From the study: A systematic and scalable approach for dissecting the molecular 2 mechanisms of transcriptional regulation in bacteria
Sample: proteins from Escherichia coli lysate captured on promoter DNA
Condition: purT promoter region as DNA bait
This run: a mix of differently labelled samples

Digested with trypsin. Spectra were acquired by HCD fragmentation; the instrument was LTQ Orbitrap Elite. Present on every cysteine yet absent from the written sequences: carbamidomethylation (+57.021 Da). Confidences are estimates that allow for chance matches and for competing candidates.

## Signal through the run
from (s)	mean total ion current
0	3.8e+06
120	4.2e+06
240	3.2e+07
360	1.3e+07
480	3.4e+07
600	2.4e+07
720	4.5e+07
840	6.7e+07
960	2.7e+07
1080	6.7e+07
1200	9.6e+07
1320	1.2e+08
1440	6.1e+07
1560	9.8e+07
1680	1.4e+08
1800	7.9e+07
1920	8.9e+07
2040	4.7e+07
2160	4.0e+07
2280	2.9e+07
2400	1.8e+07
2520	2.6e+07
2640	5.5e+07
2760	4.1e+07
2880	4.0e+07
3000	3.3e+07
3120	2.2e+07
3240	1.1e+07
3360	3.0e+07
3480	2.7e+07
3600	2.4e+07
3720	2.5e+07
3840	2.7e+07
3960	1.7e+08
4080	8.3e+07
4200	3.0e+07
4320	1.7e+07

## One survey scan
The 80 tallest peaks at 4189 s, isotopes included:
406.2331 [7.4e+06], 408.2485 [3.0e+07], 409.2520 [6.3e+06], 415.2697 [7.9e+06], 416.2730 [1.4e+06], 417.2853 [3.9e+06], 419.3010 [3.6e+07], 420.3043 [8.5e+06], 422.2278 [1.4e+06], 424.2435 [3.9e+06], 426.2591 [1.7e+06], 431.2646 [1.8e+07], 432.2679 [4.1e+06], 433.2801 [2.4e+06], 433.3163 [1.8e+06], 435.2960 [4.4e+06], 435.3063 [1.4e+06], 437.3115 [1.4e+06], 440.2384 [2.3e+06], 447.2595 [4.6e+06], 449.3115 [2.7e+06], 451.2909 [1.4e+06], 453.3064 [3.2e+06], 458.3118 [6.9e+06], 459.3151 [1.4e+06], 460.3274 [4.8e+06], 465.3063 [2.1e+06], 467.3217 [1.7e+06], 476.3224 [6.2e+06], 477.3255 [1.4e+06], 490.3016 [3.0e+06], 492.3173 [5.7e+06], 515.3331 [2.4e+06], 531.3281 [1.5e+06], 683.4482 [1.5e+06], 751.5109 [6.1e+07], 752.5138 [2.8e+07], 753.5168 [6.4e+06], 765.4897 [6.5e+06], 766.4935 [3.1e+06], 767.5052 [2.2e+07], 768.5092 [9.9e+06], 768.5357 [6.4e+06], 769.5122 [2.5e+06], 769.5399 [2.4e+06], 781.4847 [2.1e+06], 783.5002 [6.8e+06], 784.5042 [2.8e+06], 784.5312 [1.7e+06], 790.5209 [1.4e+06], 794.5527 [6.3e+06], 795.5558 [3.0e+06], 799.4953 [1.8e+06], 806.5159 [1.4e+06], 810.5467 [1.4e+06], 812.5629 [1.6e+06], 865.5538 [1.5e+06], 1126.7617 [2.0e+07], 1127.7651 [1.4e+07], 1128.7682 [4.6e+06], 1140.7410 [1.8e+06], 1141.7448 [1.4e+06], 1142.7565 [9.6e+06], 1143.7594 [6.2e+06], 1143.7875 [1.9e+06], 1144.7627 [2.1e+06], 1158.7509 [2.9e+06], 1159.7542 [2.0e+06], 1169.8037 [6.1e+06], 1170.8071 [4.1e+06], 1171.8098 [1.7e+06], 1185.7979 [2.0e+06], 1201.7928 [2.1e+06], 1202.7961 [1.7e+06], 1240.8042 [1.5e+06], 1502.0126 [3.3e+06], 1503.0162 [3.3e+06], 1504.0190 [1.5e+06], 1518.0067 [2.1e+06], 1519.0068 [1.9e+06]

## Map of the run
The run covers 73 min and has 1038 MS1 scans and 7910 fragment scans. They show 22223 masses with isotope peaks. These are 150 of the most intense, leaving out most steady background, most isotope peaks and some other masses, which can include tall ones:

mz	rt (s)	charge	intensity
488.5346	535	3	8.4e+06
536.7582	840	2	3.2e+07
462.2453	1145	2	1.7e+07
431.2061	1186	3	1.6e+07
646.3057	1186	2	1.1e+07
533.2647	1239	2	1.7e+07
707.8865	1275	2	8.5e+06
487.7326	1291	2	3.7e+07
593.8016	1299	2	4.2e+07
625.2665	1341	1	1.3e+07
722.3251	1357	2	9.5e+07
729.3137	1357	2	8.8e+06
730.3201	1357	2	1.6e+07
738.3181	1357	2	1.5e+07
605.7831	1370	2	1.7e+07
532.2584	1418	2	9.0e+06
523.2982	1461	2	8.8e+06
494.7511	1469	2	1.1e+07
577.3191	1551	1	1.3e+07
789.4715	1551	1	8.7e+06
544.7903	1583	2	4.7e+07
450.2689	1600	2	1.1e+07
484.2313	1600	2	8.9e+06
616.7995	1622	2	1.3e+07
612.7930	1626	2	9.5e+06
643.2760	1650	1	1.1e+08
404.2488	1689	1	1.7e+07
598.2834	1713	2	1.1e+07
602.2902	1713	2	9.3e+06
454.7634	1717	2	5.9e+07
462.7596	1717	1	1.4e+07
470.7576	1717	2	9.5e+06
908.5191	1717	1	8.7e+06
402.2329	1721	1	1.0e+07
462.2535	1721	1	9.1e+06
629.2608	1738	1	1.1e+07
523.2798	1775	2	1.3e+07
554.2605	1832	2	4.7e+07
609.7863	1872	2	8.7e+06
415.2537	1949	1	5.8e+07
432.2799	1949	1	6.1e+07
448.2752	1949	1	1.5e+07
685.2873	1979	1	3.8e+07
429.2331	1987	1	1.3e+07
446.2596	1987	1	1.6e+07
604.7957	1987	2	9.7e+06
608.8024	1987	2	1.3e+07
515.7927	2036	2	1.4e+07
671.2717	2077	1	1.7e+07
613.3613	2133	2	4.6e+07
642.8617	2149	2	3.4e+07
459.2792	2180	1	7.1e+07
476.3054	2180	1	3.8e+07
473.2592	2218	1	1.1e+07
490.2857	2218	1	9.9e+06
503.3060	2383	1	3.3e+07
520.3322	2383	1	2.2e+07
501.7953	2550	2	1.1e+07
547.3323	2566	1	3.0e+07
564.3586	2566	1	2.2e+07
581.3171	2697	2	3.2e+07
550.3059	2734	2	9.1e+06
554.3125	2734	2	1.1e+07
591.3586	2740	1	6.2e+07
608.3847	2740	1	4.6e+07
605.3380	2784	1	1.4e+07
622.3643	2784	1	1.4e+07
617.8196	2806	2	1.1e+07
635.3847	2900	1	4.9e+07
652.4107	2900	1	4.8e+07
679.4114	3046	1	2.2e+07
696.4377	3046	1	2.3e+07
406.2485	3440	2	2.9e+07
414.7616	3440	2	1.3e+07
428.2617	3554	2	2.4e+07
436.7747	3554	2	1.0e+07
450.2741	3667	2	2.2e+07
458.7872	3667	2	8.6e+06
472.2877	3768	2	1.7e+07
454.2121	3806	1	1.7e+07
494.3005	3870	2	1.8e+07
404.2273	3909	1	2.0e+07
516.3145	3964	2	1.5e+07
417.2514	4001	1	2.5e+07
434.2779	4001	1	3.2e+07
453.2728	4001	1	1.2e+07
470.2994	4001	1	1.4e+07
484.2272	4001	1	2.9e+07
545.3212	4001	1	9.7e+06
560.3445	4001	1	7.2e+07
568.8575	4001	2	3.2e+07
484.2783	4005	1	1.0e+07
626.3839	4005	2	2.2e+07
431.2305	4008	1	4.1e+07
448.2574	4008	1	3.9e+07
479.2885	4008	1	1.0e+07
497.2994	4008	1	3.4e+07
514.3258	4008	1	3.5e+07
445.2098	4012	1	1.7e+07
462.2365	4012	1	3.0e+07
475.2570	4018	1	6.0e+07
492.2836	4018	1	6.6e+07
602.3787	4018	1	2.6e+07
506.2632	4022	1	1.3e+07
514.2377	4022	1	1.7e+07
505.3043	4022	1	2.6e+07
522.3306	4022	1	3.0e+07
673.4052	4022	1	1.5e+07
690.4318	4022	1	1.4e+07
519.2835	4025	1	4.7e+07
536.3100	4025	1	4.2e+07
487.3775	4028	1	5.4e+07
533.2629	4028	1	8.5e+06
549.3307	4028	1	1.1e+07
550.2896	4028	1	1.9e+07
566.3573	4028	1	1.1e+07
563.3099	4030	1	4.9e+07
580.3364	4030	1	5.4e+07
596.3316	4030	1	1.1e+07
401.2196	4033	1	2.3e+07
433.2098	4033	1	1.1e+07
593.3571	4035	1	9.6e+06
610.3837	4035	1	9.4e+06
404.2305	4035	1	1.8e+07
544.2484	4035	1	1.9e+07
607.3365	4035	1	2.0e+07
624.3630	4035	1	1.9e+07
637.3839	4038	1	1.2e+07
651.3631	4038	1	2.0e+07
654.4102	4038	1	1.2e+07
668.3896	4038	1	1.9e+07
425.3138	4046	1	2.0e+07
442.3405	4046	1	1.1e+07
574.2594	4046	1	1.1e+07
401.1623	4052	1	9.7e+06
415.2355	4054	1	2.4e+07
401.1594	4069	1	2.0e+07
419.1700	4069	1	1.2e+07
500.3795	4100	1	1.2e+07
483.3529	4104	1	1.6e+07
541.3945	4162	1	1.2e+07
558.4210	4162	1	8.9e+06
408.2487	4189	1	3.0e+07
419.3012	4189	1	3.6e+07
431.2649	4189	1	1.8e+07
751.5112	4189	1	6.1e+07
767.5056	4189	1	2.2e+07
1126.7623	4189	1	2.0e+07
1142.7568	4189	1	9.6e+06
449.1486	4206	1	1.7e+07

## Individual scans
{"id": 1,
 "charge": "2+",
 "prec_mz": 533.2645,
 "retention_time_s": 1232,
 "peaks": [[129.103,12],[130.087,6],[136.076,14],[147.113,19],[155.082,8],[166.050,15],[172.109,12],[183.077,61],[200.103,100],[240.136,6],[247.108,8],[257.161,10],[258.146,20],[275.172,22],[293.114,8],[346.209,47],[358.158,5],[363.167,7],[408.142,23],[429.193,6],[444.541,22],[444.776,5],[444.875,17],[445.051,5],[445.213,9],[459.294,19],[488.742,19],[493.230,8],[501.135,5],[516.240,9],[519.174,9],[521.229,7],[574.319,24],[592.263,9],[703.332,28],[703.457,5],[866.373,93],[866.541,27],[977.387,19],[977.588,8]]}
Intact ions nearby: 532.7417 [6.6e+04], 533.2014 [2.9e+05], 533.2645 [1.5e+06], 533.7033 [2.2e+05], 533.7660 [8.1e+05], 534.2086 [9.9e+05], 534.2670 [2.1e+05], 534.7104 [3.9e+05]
What each peak is: 129.103 y1-H2O, 130.087 y1-NH3, 136.076 immonium Y, 147.113 y1, 172.109 a2, 183.077 b2-NH3, 200.103 b2, 257.161 y2-H2O, 258.146 y2-NH3, 275.172 y2, 293.114 YE internal, 346.209 y3, 358.158 EDI internal, 363.167 b3, 408.142 YED internal, 429.193 EDIA internal, 459.294 y4, 488.742 y8-H2O^2, 521.229 YEDI internal, 574.319 y5
Match: AQYEDIAQK
Confidence in the match: 99%
Protein: Keratin, type II cytoskeletal 1 (KRT1, P04264, Homo sapiens) (or a close relative), a common contaminant

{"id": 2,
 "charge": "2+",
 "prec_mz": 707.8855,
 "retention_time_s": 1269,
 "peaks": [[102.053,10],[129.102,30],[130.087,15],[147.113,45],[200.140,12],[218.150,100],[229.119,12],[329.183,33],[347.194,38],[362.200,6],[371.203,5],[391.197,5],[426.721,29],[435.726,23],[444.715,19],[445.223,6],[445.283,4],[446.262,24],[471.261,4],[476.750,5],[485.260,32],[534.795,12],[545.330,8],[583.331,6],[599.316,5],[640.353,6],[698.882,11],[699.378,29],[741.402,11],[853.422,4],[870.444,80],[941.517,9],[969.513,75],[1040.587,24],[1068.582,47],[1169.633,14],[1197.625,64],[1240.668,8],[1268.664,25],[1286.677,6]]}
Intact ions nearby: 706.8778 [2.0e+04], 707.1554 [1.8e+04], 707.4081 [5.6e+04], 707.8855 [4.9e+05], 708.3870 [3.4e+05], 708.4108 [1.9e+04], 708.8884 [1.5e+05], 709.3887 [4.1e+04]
What each peak is: 102.053 immonium E, 129.102 y1-H2O, 130.087 y1-NH3, 147.113 y1, 200.140 y2-H2O, 218.150 y2, 229.119 EV internal, 329.183 y3-H2O, 347.194 y3, 362.200 b7-H2O^2, 371.203 b7^2, 426.721 b8-H2O^2, 435.726 b8^2, 446.262 y4, 476.750 b9-NH3^2, 485.260 b9^2, 534.795 b10^2, 545.330 y5, 583.331 b5, 599.316 b11^2, 640.353 b6, 698.882 precursor-H2O^2, 699.378 precursor-NH3^2, 741.402 b7, 853.422 b8-NH3, 870.444 b8, 941.517 a9, 969.513 b9, 1040.587 a10, 1068.582 b10, 1169.633 a11, 1197.625 b11, 1240.668 a12, 1268.664 b12
Match: RIQNAGTEVVEAK
Confidence in the match: 99%
Protein: Malate dehydrogenase (mdh, P61891)

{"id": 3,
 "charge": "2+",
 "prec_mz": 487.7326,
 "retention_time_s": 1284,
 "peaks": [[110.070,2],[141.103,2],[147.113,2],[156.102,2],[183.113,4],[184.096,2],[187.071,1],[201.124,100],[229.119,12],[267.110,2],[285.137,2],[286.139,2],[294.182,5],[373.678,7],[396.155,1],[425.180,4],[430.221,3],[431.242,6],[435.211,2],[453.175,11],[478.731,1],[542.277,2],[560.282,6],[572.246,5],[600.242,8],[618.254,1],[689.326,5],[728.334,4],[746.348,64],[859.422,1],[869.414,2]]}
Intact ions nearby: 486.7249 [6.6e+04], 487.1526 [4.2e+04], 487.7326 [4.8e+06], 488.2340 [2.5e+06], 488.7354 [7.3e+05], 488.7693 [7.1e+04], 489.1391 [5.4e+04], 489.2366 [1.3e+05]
What each peak is: 110.070 immonium H, 147.113 y1, 187.071 GE internal, 201.124 a2, 229.119 b2, 267.110 EH internal, 285.137 HF internal, 286.139 b3, 294.182 y2, 373.678 y6^2, 396.155 EEH internal, 430.221 y7^2, 431.242 y3, 453.175 GEEH internal, 478.731 precursor-H2O^2, 542.277 y4-H2O, 560.282 y4, 689.326 y5, 728.334 y6-H2O, 746.348 y6, 859.422 y7
Match: DLGEEHFK
Confidence in the match: 99%
Protein: Albumin (ALB, P02769, Bos taurus), a common contaminant

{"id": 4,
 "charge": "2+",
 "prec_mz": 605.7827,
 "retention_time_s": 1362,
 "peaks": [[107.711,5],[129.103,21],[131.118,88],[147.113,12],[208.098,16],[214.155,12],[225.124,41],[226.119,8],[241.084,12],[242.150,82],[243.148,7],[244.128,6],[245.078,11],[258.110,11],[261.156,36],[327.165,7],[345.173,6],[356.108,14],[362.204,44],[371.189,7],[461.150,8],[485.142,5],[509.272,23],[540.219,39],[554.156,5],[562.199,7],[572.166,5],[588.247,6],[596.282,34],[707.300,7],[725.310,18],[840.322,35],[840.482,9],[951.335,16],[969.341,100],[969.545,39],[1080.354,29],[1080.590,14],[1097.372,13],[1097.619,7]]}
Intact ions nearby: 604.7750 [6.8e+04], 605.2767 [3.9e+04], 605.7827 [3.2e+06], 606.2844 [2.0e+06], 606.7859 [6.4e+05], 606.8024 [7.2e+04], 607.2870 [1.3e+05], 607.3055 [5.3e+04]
What each peak is: 129.103 y1-H2O, 147.113 y1, 214.155 a2, 225.124 b2-NH3, 242.150 b2, 243.148 y2-H2O, 244.128 y2-NH3, 261.156 y2, 345.173 y3-NH3, 362.204 y3, 371.189 b3, 461.150 EDES internal, 509.272 y4
Match: LQEDESFTNK
Confidence in the match: 99%
Protein: Cysteine synthase A (cysK, P0ABK6)

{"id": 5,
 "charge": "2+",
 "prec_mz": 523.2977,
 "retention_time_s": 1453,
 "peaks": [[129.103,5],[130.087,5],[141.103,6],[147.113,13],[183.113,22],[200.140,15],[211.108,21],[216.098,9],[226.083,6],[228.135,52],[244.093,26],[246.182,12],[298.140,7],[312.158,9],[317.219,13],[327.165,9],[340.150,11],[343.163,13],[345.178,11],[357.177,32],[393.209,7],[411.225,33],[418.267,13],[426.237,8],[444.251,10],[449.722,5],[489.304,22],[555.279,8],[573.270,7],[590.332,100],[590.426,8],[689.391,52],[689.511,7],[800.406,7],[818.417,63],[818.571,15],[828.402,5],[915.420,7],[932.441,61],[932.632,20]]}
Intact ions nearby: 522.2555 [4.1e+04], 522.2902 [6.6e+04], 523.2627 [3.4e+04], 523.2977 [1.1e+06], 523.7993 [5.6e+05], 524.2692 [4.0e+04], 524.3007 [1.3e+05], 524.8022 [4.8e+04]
What each peak is: 129.103 y1-H2O, 130.087 y1-NH3, 147.113 y1, 200.140 a2, 211.108 b2-NH3, 216.098 NE-CO internal, 226.083 NE-H2O internal, 228.135 b2, 244.093 NE internal, 246.182 y2, 317.219 y3, 340.150 b3-NH3, 343.163 NEV internal, 345.178 TATA internal, 357.177 b3, 418.267 y4, 489.304 y5
Match: INEVTATAVK
Confidence in the match: 99%
Protein: Glucans biosynthesis protein G (mdoG, P67556)

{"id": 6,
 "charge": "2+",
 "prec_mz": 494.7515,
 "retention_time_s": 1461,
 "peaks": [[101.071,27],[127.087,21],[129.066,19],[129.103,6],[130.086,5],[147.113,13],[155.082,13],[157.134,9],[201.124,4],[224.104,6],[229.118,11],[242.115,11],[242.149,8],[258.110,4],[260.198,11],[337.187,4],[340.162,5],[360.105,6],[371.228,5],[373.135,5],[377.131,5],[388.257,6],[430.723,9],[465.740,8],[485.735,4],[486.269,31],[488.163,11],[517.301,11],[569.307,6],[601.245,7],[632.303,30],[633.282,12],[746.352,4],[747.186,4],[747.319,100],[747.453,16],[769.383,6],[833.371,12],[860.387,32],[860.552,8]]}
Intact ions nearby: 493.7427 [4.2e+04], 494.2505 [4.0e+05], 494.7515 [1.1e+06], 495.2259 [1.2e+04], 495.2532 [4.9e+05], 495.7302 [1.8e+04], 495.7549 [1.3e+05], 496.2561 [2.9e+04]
What each peak is: 101.071 a2, 129.066 b2, 129.103 y1-H2O, 130.086 y1-NH3, 147.113 y1, 242.149 b3, 260.198 y2, 360.105 DDE internal, 371.228 y3-NH3, 373.135 DEQ internal, 388.257 y3, 430.723 y7^2, 488.163 DDEQ internal, 517.301 y4, 601.245 b6
Match: GALDDEQLK
Confidence in the match: 99%
Protein: D-3-phosphoglycerate dehydrogenase (serA, P0A9T2)

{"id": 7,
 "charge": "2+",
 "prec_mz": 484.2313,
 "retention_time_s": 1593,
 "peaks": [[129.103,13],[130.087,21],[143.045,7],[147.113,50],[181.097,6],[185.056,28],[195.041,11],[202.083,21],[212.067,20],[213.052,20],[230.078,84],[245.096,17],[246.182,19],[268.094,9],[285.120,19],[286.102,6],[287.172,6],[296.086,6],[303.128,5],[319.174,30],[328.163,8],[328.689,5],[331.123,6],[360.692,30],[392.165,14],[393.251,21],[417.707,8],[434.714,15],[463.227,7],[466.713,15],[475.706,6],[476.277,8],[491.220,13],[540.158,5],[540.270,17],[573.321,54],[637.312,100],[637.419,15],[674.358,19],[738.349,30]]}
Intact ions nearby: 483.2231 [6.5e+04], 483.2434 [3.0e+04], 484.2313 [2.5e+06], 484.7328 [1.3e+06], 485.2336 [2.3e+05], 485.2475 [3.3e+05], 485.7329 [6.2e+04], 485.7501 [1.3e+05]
What each peak is: 129.103 y1-H2O, 130.087 y1-NH3, 147.113 y1, 202.083 a2, 212.067 b2-H2O, 213.052 b2-NH3, 230.078 b2, 245.096 PM[Oxidation] internal, 246.182 y2, 287.172 y5-CH4SO^2, 303.128 a3, 319.174 y5^2, 331.123 b3, 360.692 y6-H2O^2, 392.165 PM[Oxidation]F internal, 393.251 y3
Match: DNTPM[Oxidation]FVK
Confidence in the match: 99%
Protein: Glyceraldehyde-3-phosphate dehydrogenase A (gapA, P0A9B4)

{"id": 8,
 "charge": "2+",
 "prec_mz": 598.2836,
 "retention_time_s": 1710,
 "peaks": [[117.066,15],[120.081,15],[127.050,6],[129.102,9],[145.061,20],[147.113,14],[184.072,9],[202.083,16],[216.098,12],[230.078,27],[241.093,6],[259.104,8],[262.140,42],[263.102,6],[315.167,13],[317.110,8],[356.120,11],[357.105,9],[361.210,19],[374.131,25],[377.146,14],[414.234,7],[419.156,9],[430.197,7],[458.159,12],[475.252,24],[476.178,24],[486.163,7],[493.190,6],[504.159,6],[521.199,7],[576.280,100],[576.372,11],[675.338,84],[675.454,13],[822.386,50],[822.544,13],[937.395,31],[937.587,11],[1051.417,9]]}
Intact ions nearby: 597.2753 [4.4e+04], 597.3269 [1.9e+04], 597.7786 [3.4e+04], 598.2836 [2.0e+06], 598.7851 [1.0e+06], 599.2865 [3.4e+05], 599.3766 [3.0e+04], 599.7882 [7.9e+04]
What each peak is: 117.066 a2, 120.081 immonium F, 127.050 b2-H2O, 129.102 y1-H2O, 145.061 b2, 147.113 y1, 184.072 SN-H2O internal, 202.083 SN internal, 216.098 TN internal, 230.078 ND internal, 241.093 b3-H2O, 259.104 b3, 262.140 y2, 263.102 DF internal, 315.167 VTN internal, 317.110 SND internal, 356.120 b4-H2O, 357.105 b4-NH3, 361.210 y3, 374.131 b4, 377.146 NDF internal, 414.234 VTNV internal, 430.197 TNVD internal, 475.252 y4, 521.199 b5
Match: GSNDFVTNVDK
Confidence in the match: 99%
Protein: Nus factor SuhB (suhB, P0ADG6)

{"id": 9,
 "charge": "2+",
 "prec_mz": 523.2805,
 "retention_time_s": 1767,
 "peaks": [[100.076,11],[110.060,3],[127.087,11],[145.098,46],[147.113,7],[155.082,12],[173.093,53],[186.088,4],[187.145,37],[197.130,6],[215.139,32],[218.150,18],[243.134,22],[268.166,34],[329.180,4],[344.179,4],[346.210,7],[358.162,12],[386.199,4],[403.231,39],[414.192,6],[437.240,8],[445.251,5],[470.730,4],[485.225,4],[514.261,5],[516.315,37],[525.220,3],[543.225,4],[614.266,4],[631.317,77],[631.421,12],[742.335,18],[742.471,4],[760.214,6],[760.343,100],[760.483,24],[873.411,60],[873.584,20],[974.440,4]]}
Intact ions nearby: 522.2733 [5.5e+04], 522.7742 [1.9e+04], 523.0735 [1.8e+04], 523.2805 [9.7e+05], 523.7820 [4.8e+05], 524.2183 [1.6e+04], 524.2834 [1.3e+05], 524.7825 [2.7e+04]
What each peak is: 145.098 a2, 147.113 y1, 155.082 b2-H2O, 173.093 b2, 186.088 GQ internal, 187.145 TL-CO internal, 197.130 TL-H2O internal, 215.139 TL internal, 218.150 y2, 243.134 LE internal, 268.166 b3-H2O, 329.180 y3-NH3, 344.179 TLE internal, 346.210 y3, 358.162 LED internal, 403.231 y4, 437.240 y8^2, 516.315 y5
Match: ATLEDLGQAK
Confidence in the match: 99%
Protein: Chaperonin GroEL (groEL, P0A6F7)

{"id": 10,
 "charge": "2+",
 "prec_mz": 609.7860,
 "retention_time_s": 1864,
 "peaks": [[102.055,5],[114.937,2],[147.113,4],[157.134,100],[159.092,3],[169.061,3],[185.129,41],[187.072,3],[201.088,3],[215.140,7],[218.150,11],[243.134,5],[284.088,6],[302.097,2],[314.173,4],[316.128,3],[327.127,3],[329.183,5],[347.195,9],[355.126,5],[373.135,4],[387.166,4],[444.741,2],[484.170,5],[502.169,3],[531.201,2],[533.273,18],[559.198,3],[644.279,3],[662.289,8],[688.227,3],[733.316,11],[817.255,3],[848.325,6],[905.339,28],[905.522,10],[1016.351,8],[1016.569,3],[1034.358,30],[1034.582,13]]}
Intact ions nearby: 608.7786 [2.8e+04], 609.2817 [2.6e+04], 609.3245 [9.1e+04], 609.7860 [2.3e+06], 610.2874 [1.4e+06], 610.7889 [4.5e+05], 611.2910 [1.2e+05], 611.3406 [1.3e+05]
What each peak is: 102.055 immonium E, 147.113 y1, 157.134 a2, 159.092 immonium W, 169.061 EG-H2O internal, 185.129 b2, 187.072 EG internal, 201.088 AE internal, 215.140 LE-CO internal, 218.150 y2, 243.134 LE internal, 284.088 EGD-H2O internal, 302.097 EGD internal, 314.173 b3, 316.128 EW internal, 329.183 y3-H2O, 347.195 y3, 373.135 EGDA internal, 387.166 AEW internal, 533.273 y4
Match: ALEGDAEWEAK
Confidence in the match: 99%
Protein: Elongation factor Tu (tufA, P0A6N3)

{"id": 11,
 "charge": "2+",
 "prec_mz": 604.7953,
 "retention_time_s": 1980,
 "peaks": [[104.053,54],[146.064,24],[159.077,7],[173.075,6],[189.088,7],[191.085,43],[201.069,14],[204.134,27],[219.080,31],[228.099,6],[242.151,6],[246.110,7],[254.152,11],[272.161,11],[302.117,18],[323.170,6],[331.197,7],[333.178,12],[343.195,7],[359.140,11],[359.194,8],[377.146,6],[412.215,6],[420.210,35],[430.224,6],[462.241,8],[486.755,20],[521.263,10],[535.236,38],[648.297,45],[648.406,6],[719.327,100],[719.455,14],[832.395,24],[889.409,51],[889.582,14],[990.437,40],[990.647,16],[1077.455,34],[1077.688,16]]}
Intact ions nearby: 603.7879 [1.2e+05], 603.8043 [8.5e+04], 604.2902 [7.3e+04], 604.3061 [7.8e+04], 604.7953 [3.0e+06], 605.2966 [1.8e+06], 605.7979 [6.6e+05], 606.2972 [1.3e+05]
What each peak is: 104.053 immonium M, 159.077 TG internal, 189.088 ST internal, 191.085 a2, 201.069 b2-H2O, 204.134 y2, 219.080 b2, 228.099 STG-H2O internal, 242.151 GLA internal, 246.110 STG internal, 254.152 TGL-H2O internal, 272.161 TGL internal, 302.117 b3-H2O, 333.178 y3, 343.195 TGLA internal, 359.140 b4-H2O, 359.194 STGL internal, 377.146 b4, 420.210 y4, 486.755 y10-H2O^2, 535.236 y5
Match: MSTGLALDSEGK
Confidence in the match: 99%
Protein: Uncharacterized protein YncE (yncE, P76116)

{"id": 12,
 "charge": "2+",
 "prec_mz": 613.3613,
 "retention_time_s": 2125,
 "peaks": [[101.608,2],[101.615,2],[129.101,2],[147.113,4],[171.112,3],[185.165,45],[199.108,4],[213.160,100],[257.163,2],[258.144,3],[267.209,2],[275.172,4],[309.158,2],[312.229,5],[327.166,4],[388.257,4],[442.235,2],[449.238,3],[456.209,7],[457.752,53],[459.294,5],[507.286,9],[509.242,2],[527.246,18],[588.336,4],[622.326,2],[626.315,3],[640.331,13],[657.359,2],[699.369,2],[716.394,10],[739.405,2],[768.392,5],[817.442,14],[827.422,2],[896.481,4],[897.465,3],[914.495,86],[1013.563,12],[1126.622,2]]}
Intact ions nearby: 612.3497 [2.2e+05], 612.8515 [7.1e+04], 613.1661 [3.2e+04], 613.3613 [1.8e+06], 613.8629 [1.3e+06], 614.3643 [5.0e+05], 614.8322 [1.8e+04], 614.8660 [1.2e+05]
What each peak is: 129.101 y1-H2O, 147.113 y1, 171.112 PT-CO internal, 185.165 a2, 199.108 PT internal, 213.160 b2, 257.163 y2-H2O, 258.144 y2-NH3, 275.172 y2, 309.158 PTQ-H2O internal, 312.229 b3, 327.166 PTQ internal, 388.257 y3, 442.235 QEAI internal, 449.238 y8-NH3^2, 456.209 PTQE internal, 457.752 y8^2, 459.294 y4, 507.286 y9^2, 527.246 PTQEA internal, 588.336 y5, 640.331 PTQEAI internal, 699.369 y6-NH3, 716.394 y6, 817.442 y7, 896.481 y8-H2O, 897.465 y8-NH3, 914.495 y8, 1013.563 y9
Match: VLVPTQEAIQK
Confidence in the match: 99%
Protein: Isocitrate lyase (aceA, P0A9G6)

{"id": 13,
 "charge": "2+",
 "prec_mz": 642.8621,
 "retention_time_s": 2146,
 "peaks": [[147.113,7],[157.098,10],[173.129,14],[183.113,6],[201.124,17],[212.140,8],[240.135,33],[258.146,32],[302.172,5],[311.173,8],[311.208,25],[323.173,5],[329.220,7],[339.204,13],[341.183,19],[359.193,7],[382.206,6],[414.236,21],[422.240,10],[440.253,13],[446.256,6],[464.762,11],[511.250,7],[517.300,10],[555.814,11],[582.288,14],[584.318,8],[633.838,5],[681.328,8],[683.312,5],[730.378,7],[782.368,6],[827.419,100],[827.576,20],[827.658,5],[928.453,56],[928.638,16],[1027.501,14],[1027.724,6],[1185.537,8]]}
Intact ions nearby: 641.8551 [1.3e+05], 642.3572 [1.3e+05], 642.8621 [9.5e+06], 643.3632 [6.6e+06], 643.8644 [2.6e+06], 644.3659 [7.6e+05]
What each peak is: 147.113 y1, 157.098 b2, 240.135 b3-H2O, 258.146 b3, 302.172 TVT internal, 311.173 PNV internal, 339.204 b4-H2O, 359.193 GTVT internal, 382.206 PNVA internal, 414.236 y8^2, 440.253 b5-H2O, 464.762 y9^2, 511.250 PNVAE internal, 517.300 y5, 555.814 y11-H2O^2, 582.288 PNVAEA internal, 584.318 y12-H2O^2
Match: VGTVTPNVAEAVK
Confidence in the match: 99%
Protein: Large ribosomal subunit protein uL1 (rplA, P0A7L2)

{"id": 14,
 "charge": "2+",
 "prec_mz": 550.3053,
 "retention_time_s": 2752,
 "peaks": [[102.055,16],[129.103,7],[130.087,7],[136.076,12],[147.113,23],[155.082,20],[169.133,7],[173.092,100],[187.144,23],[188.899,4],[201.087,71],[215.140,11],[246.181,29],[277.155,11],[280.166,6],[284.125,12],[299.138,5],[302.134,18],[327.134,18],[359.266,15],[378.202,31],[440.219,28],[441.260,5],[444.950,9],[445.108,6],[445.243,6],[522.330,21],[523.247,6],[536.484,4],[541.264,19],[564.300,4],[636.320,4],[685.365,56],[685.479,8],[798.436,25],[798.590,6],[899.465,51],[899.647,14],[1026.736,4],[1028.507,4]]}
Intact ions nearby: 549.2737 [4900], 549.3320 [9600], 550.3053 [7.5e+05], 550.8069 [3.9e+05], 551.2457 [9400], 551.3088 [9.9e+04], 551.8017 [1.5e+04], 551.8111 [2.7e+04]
What each peak is: 102.055 immonium E, 129.103 y1-H2O, 130.087 y1-NH3, 136.076 immonium Y, 147.113 y1, 173.092 a2, 187.144 TL-CO internal, 201.087 b2, 215.140 TL internal, 246.181 y2, 277.155 LY internal, 284.125 b3-H2O, 299.138 YY-CO internal, 302.134 b3, 327.134 YY internal, 359.266 y3, 378.202 TLY internal, 440.219 LYY internal, 441.260 y7-H2O^2, 522.330 y4, 541.264 TLYY internal
Match: AETLYYIVK
Confidence in the match: 99%
Protein: cAMP-activated global transcriptional regulator CRP (crp, P0ACK0)

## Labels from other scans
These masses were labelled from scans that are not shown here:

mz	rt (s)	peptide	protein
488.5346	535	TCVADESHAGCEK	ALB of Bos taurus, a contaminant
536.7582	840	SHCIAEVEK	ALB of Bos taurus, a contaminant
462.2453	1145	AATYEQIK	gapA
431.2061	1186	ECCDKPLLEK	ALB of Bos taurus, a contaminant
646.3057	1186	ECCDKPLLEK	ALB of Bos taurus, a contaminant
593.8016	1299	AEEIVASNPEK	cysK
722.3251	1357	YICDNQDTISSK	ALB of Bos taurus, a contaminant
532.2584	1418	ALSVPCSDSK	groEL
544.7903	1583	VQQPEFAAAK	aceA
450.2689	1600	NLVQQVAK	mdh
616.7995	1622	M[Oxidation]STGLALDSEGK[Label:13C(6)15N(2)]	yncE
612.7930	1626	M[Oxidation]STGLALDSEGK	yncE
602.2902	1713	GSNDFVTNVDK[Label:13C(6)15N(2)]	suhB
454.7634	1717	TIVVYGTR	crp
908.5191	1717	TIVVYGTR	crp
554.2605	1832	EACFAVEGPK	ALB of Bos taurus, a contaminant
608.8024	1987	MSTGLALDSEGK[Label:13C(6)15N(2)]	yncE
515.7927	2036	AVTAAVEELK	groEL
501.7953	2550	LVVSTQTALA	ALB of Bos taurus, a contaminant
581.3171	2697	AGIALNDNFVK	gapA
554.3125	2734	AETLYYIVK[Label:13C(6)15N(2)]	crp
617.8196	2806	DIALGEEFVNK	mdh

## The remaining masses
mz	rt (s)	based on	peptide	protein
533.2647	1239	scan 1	AQYEDIAQK	KRT1 of Homo sapiens (or a close relative), a contaminant
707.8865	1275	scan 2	RIQNAGTEVVEAK	mdh
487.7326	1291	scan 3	DLGEEHFK	ALB of Bos taurus, a contaminant
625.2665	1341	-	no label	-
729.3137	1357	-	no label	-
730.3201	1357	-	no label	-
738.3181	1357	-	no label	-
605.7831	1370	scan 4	LQEDESFTNK	cysK
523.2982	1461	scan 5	INEVTATAVK	mdoG
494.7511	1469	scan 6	GALDDEQLK	serA
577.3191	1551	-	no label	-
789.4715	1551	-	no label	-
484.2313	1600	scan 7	DNTPM[Oxidation]FVK	gapA
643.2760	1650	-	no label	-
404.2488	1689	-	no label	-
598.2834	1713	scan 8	GSNDFVTNVDK	suhB
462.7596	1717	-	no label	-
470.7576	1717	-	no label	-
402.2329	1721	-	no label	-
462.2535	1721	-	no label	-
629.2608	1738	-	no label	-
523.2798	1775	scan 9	ATLEDLGQAK	groEL
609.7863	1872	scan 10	ALEGDAEWEAK	tufA
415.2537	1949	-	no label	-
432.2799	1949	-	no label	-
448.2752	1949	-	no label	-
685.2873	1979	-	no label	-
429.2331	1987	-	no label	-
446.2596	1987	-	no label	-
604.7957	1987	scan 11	MSTGLALDSEGK	yncE
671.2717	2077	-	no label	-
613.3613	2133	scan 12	VLVPTQEAIQK	aceA
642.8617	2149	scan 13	VGTVTPNVAEAVK	rplA
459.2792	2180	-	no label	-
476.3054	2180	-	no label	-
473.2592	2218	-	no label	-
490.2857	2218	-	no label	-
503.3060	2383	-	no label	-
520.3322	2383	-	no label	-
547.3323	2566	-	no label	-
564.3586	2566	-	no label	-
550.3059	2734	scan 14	AETLYYIVK	crp
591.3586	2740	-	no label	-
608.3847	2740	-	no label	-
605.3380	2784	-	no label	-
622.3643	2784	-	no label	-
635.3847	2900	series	likely a PEG-type polymer or detergent, in a series 44.026 Da apart in neutral mass	-
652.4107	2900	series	likely a PEG-type polymer or detergent, in a series 44.026 Da apart in neutral mass	-
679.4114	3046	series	likely a PEG-type polymer or detergent, in a series 44.026 Da apart in neutral mass	-
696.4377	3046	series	likely a PEG-type polymer or detergent, in a series 44.026 Da apart in neutral mass	-
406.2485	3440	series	likely a PEG-type polymer or detergent, in a series 44.026 Da apart in neutral mass	-
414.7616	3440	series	likely a PEG-type polymer or detergent, in a series 44.026 Da apart in neutral mass	-
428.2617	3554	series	likely a PEG-type polymer or detergent, in a series 44.026 Da apart in neutral mass	-
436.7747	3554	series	likely a PEG-type polymer or detergent, in a series 44.026 Da apart in neutral mass	-
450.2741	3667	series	likely a PEG-type polymer or detergent, in a series 44.026 Da apart in neutral mass	-
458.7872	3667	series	likely a PEG-type polymer or detergent, in a series 44.026 Da apart in neutral mass	-
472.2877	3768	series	likely a PEG-type polymer or detergent, in a series 44.026 Da apart in neutral mass	-
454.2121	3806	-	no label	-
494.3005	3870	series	likely a PEG-type polymer or detergent, in a series 44.026 Da apart in neutral mass	-
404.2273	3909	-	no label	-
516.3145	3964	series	likely a PEG-type polymer or detergent, in a series 44.026 Da apart in neutral mass	-
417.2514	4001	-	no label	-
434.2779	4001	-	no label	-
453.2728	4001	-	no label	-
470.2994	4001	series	likely a PEG-type polymer or detergent, in a series 44.026 Da apart in neutral mass	-
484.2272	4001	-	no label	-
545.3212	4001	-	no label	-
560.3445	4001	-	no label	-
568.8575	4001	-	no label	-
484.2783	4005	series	likely a PEG-type polymer or detergent, in a series 44.026 Da apart in neutral mass	-
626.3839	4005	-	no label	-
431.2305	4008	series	likely a PEG-type polymer or detergent, in a series 44.026 Da apart in neutral mass	-
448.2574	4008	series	likely a PEG-type polymer or detergent, in a series 44.026 Da apart in neutral mass	-
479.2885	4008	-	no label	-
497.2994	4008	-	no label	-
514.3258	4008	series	likely a PEG-type polymer or detergent, in a series 44.026 Da apart in neutral mass	-
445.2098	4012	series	likely a PEG-type polymer or detergent, in a series 44.026 Da apart in neutral mass	-
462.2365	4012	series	likely a PEG-type polymer or detergent, in a series 44.026 Da apart in neutral mass	-
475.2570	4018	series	likely a PEG-type polymer or detergent, in a series 44.026 Da apart in neutral mass	-
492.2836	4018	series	likely a PEG-type polymer or detergent, in a series 44.026 Da apart in neutral mass	-
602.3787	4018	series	likely a PEG-type polymer or detergent, in a series 44.026 Da apart in neutral mass	-
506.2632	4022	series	likely a PEG-type polymer or detergent, in a series 44.026 Da apart in neutral mass	-
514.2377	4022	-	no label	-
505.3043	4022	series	likely a PEG-type polymer or detergent, in a series 44.026 Da apart in neutral mass	-
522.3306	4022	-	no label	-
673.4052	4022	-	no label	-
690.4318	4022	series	likely a PEG-type polymer or detergent, in a series 44.026 Da apart in neutral mass	-
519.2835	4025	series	likely a PEG-type polymer or detergent, in a series 44.026 Da apart in neutral mass	-
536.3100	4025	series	likely a PEG-type polymer or detergent, in a series 44.026 Da apart in neutral mass	-
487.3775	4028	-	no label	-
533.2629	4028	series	likely a PEG-type polymer or detergent, in a series 44.026 Da apart in neutral mass	-
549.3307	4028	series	likely a PEG-type polymer or detergent, in a series 44.026 Da apart in neutral mass	-
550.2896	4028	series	likely a PEG-type polymer or detergent, in a series 44.026 Da apart in neutral mass	-
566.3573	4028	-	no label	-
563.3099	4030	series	likely a PEG-type polymer or detergent, in a series 44.026 Da apart in neutral mass	-
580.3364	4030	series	likely a PEG-type polymer or detergent, in a series 44.026 Da apart in neutral mass	-
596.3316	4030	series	likely a PEG-type polymer or detergent, in a series 44.026 Da apart in neutral mass	-
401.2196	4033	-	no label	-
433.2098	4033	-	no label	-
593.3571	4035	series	likely a PEG-type polymer or detergent, in a series 44.026 Da apart in neutral mass	-
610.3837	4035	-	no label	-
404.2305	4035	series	likely a PEG-type polymer or detergent, in a series 44.026 Da apart in neutral mass	-
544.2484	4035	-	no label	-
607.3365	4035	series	likely a PEG-type polymer or detergent, in a series 44.026 Da apart in neutral mass	-
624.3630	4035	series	likely a PEG-type polymer or detergent, in a series 44.026 Da apart in neutral mass	-
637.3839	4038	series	likely a PEG-type polymer or detergent, in a series 44.026 Da apart in neutral mass	-
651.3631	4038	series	likely a PEG-type polymer or detergent, in a series 44.026 Da apart in neutral mass	-
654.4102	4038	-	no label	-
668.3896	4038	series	likely a PEG-type polymer or detergent, in a series 44.026 Da apart in neutral mass	-
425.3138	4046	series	likely a PEG-type polymer or detergent, in a series 44.026 Da apart in neutral mass	-
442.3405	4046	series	likely a PEG-type polymer or detergent, in a series 44.026 Da apart in neutral mass	-
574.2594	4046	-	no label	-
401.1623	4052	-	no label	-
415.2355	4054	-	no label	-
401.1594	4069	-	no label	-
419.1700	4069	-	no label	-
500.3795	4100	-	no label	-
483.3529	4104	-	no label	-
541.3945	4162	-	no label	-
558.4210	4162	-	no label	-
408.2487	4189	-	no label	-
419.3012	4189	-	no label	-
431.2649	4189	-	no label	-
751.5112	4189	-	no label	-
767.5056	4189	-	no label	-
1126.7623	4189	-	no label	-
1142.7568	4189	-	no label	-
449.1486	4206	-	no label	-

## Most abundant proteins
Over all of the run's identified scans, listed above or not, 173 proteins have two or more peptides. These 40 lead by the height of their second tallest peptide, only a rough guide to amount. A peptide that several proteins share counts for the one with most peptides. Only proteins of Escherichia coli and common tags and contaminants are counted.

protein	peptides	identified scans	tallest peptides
Albumin (ALB, P02769, Bos taurus), a common contaminant	27	62	9.5e+07 4.7e+07 4.7e+07
Isocitrate lyase (aceA, P0A9G6)	3	8	4.7e+07 4.6e+07 5.1e+06
Glyceraldehyde-3-phosphate dehydrogenase A (gapA, P0A9B4)	9	20	3.2e+07 1.7e+07 8.9e+06
Cysteine synthase A (cysK, P0ABK6)	4	9	4.2e+07 1.7e+07 1.9e+06
Chaperonin GroEL (groEL, P0A6F7)	15	30	1.4e+07 1.3e+07 9.0e+06
cAMP-activated global transcriptional regulator CRP (crp, P0ACK0)	7	42	5.9e+07 1.1e+07 3.4e+06
Malate dehydrogenase (mdh, P61891)	3	7	1.1e+07 1.1e+07 8.5e+06
Isocitrate dehydrogenase [NADP] (icd, P08200)	8	23	7.6e+06 6.8e+06 5.5e+06
Enolase (eno, P0A6Q1)	8	17	7.6e+06 6.4e+06 1.9e+06
Nus factor SuhB (suhB, P0ADG6)	2	4	1.1e+07 6.2e+06
Transaldolase B (talB, P0A871)	6	10	6.6e+06 6.1e+06 4.4e+06
Uncharacterized protein YncE (yncE, P76116)	5	18	1.3e+07 5.4e+06 1.2e+06
Elongation factor Ts (tsf, P0A6P3)	7	11	6.1e+06 4.3e+06 3.6e+06
Outer membrane protein A (ompA, P0A911)	7	13	5.8e+06 4.0e+06 1.2e+06
Ketol-acid reductoisomerase (NADP(+)) (ilvC, P58256)	7	19	5.1e+06 2.9e+06 2.6e+06
Small ribosomal subunit protein uS2 (rpsB, P0A7V2)	3	6	7.5e+06 2.8e+06 2.4e+05
Dihydrolipoyl dehydrogenase (lpdA, P0A9P2)	3	10	2.5e+06 2.5e+06 3.4e+05
Serine hydroxymethyltransferase (glyA, Q8XA55)	7	16	4.0e+06 2.4e+06 7.6e+05
Elongation factor Tu (tufA, P0A6N3)	5	10	8.7e+06 2.4e+06 1.0e+06
PTS system mannose-specific EIIAB component (manX, P69799)	3	5	5.2e+06 2.4e+06 5.0e+05
Spermidine/putrescine-binding periplasmic protein (potD, P0AFK9)	4	6	3.1e+06 2.2e+06 7.4e+05
Glutamate decarboxylase alpha (gadA, P58228)	3	5	3.0e+06 2.2e+06 2.6e+05
Dihydrolipoyllysine-residue acetyltransferase component of pyruvate dehydrogenase complex (aceF, P06959)	7	11	2.2e+06 2.1e+06 9.1e+05
Aspartate carbamoyltransferase catalytic subunit (pyrB, P0A788)	2	5	3.4e+06 2.0e+06
Keratin, type II cytoskeletal 1 (KRT1, P04264, Homo sapiens), a common contaminant	8	12	1.7e+07 1.9e+06 1.1e+06
2-dehydro-3-deoxyphosphooctonate aldolase (kdsA, Q8XDE7)	3	5	2.0e+06 1.9e+06 3.4e+05
Periplasmic serine endoprotease DegP (degP, P0C0V1)	6	12	4.8e+06 1.8e+06 1.7e+06
Argininosuccinate synthase (argG, Q8X9M0)	3	10	2.9e+06 1.8e+06 5.8e+05
ABC transporter arginine-binding protein 1 (artJ, P30860)	4	8	4.2e+06 1.8e+06 1.5e+06
Glucans biosynthesis protein G (mdoG, P67556)	4	7	8.8e+06 1.8e+06 1.7e+06
L-cystine-binding protein TcyJ (tcyJ, P0AEM9)	3	7	3.4e+06 1.8e+06 1.9e+05
Pyruvate kinase I (pykF, P0AD62)	7	9	2.9e+06 1.6e+06 1.2e+06
Phosphoglycerate kinase (pgk, Q8XD03)	4	8	2.1e+06 1.6e+06 1.3e+06
Triosephosphate isomerase (tpiA, P0A860)	3	7	1.5e+06 1.5e+06 9.9e+05
Succinate--CoA ligase [ADP-forming] subunit beta (sucC, P0A838)	4	6	1.4e+06 1.4e+06 2.1e+05
Tryptophan synthase alpha chain (trpA, P0A877)	3	6	2.7e+06 1.4e+06 3.7e+05
DNA polymerase I (polA, P00582)	3	5	1.6e+06 1.4e+06 1.0e+05
UDP-3-O-(3-hydroxymyristoyl)glucosamine N-acyltransferase (lpxD, P65323)	2	17	4.0e+06 1.2e+06
Dipeptide-binding protein (dppA, P23847)	5	8	8.3e+06 1.2e+06 3.6e+05
NAD(P) transhydrogenase subunit beta (pntB, P0AB69)	2	5	3.9e+06 1.2e+06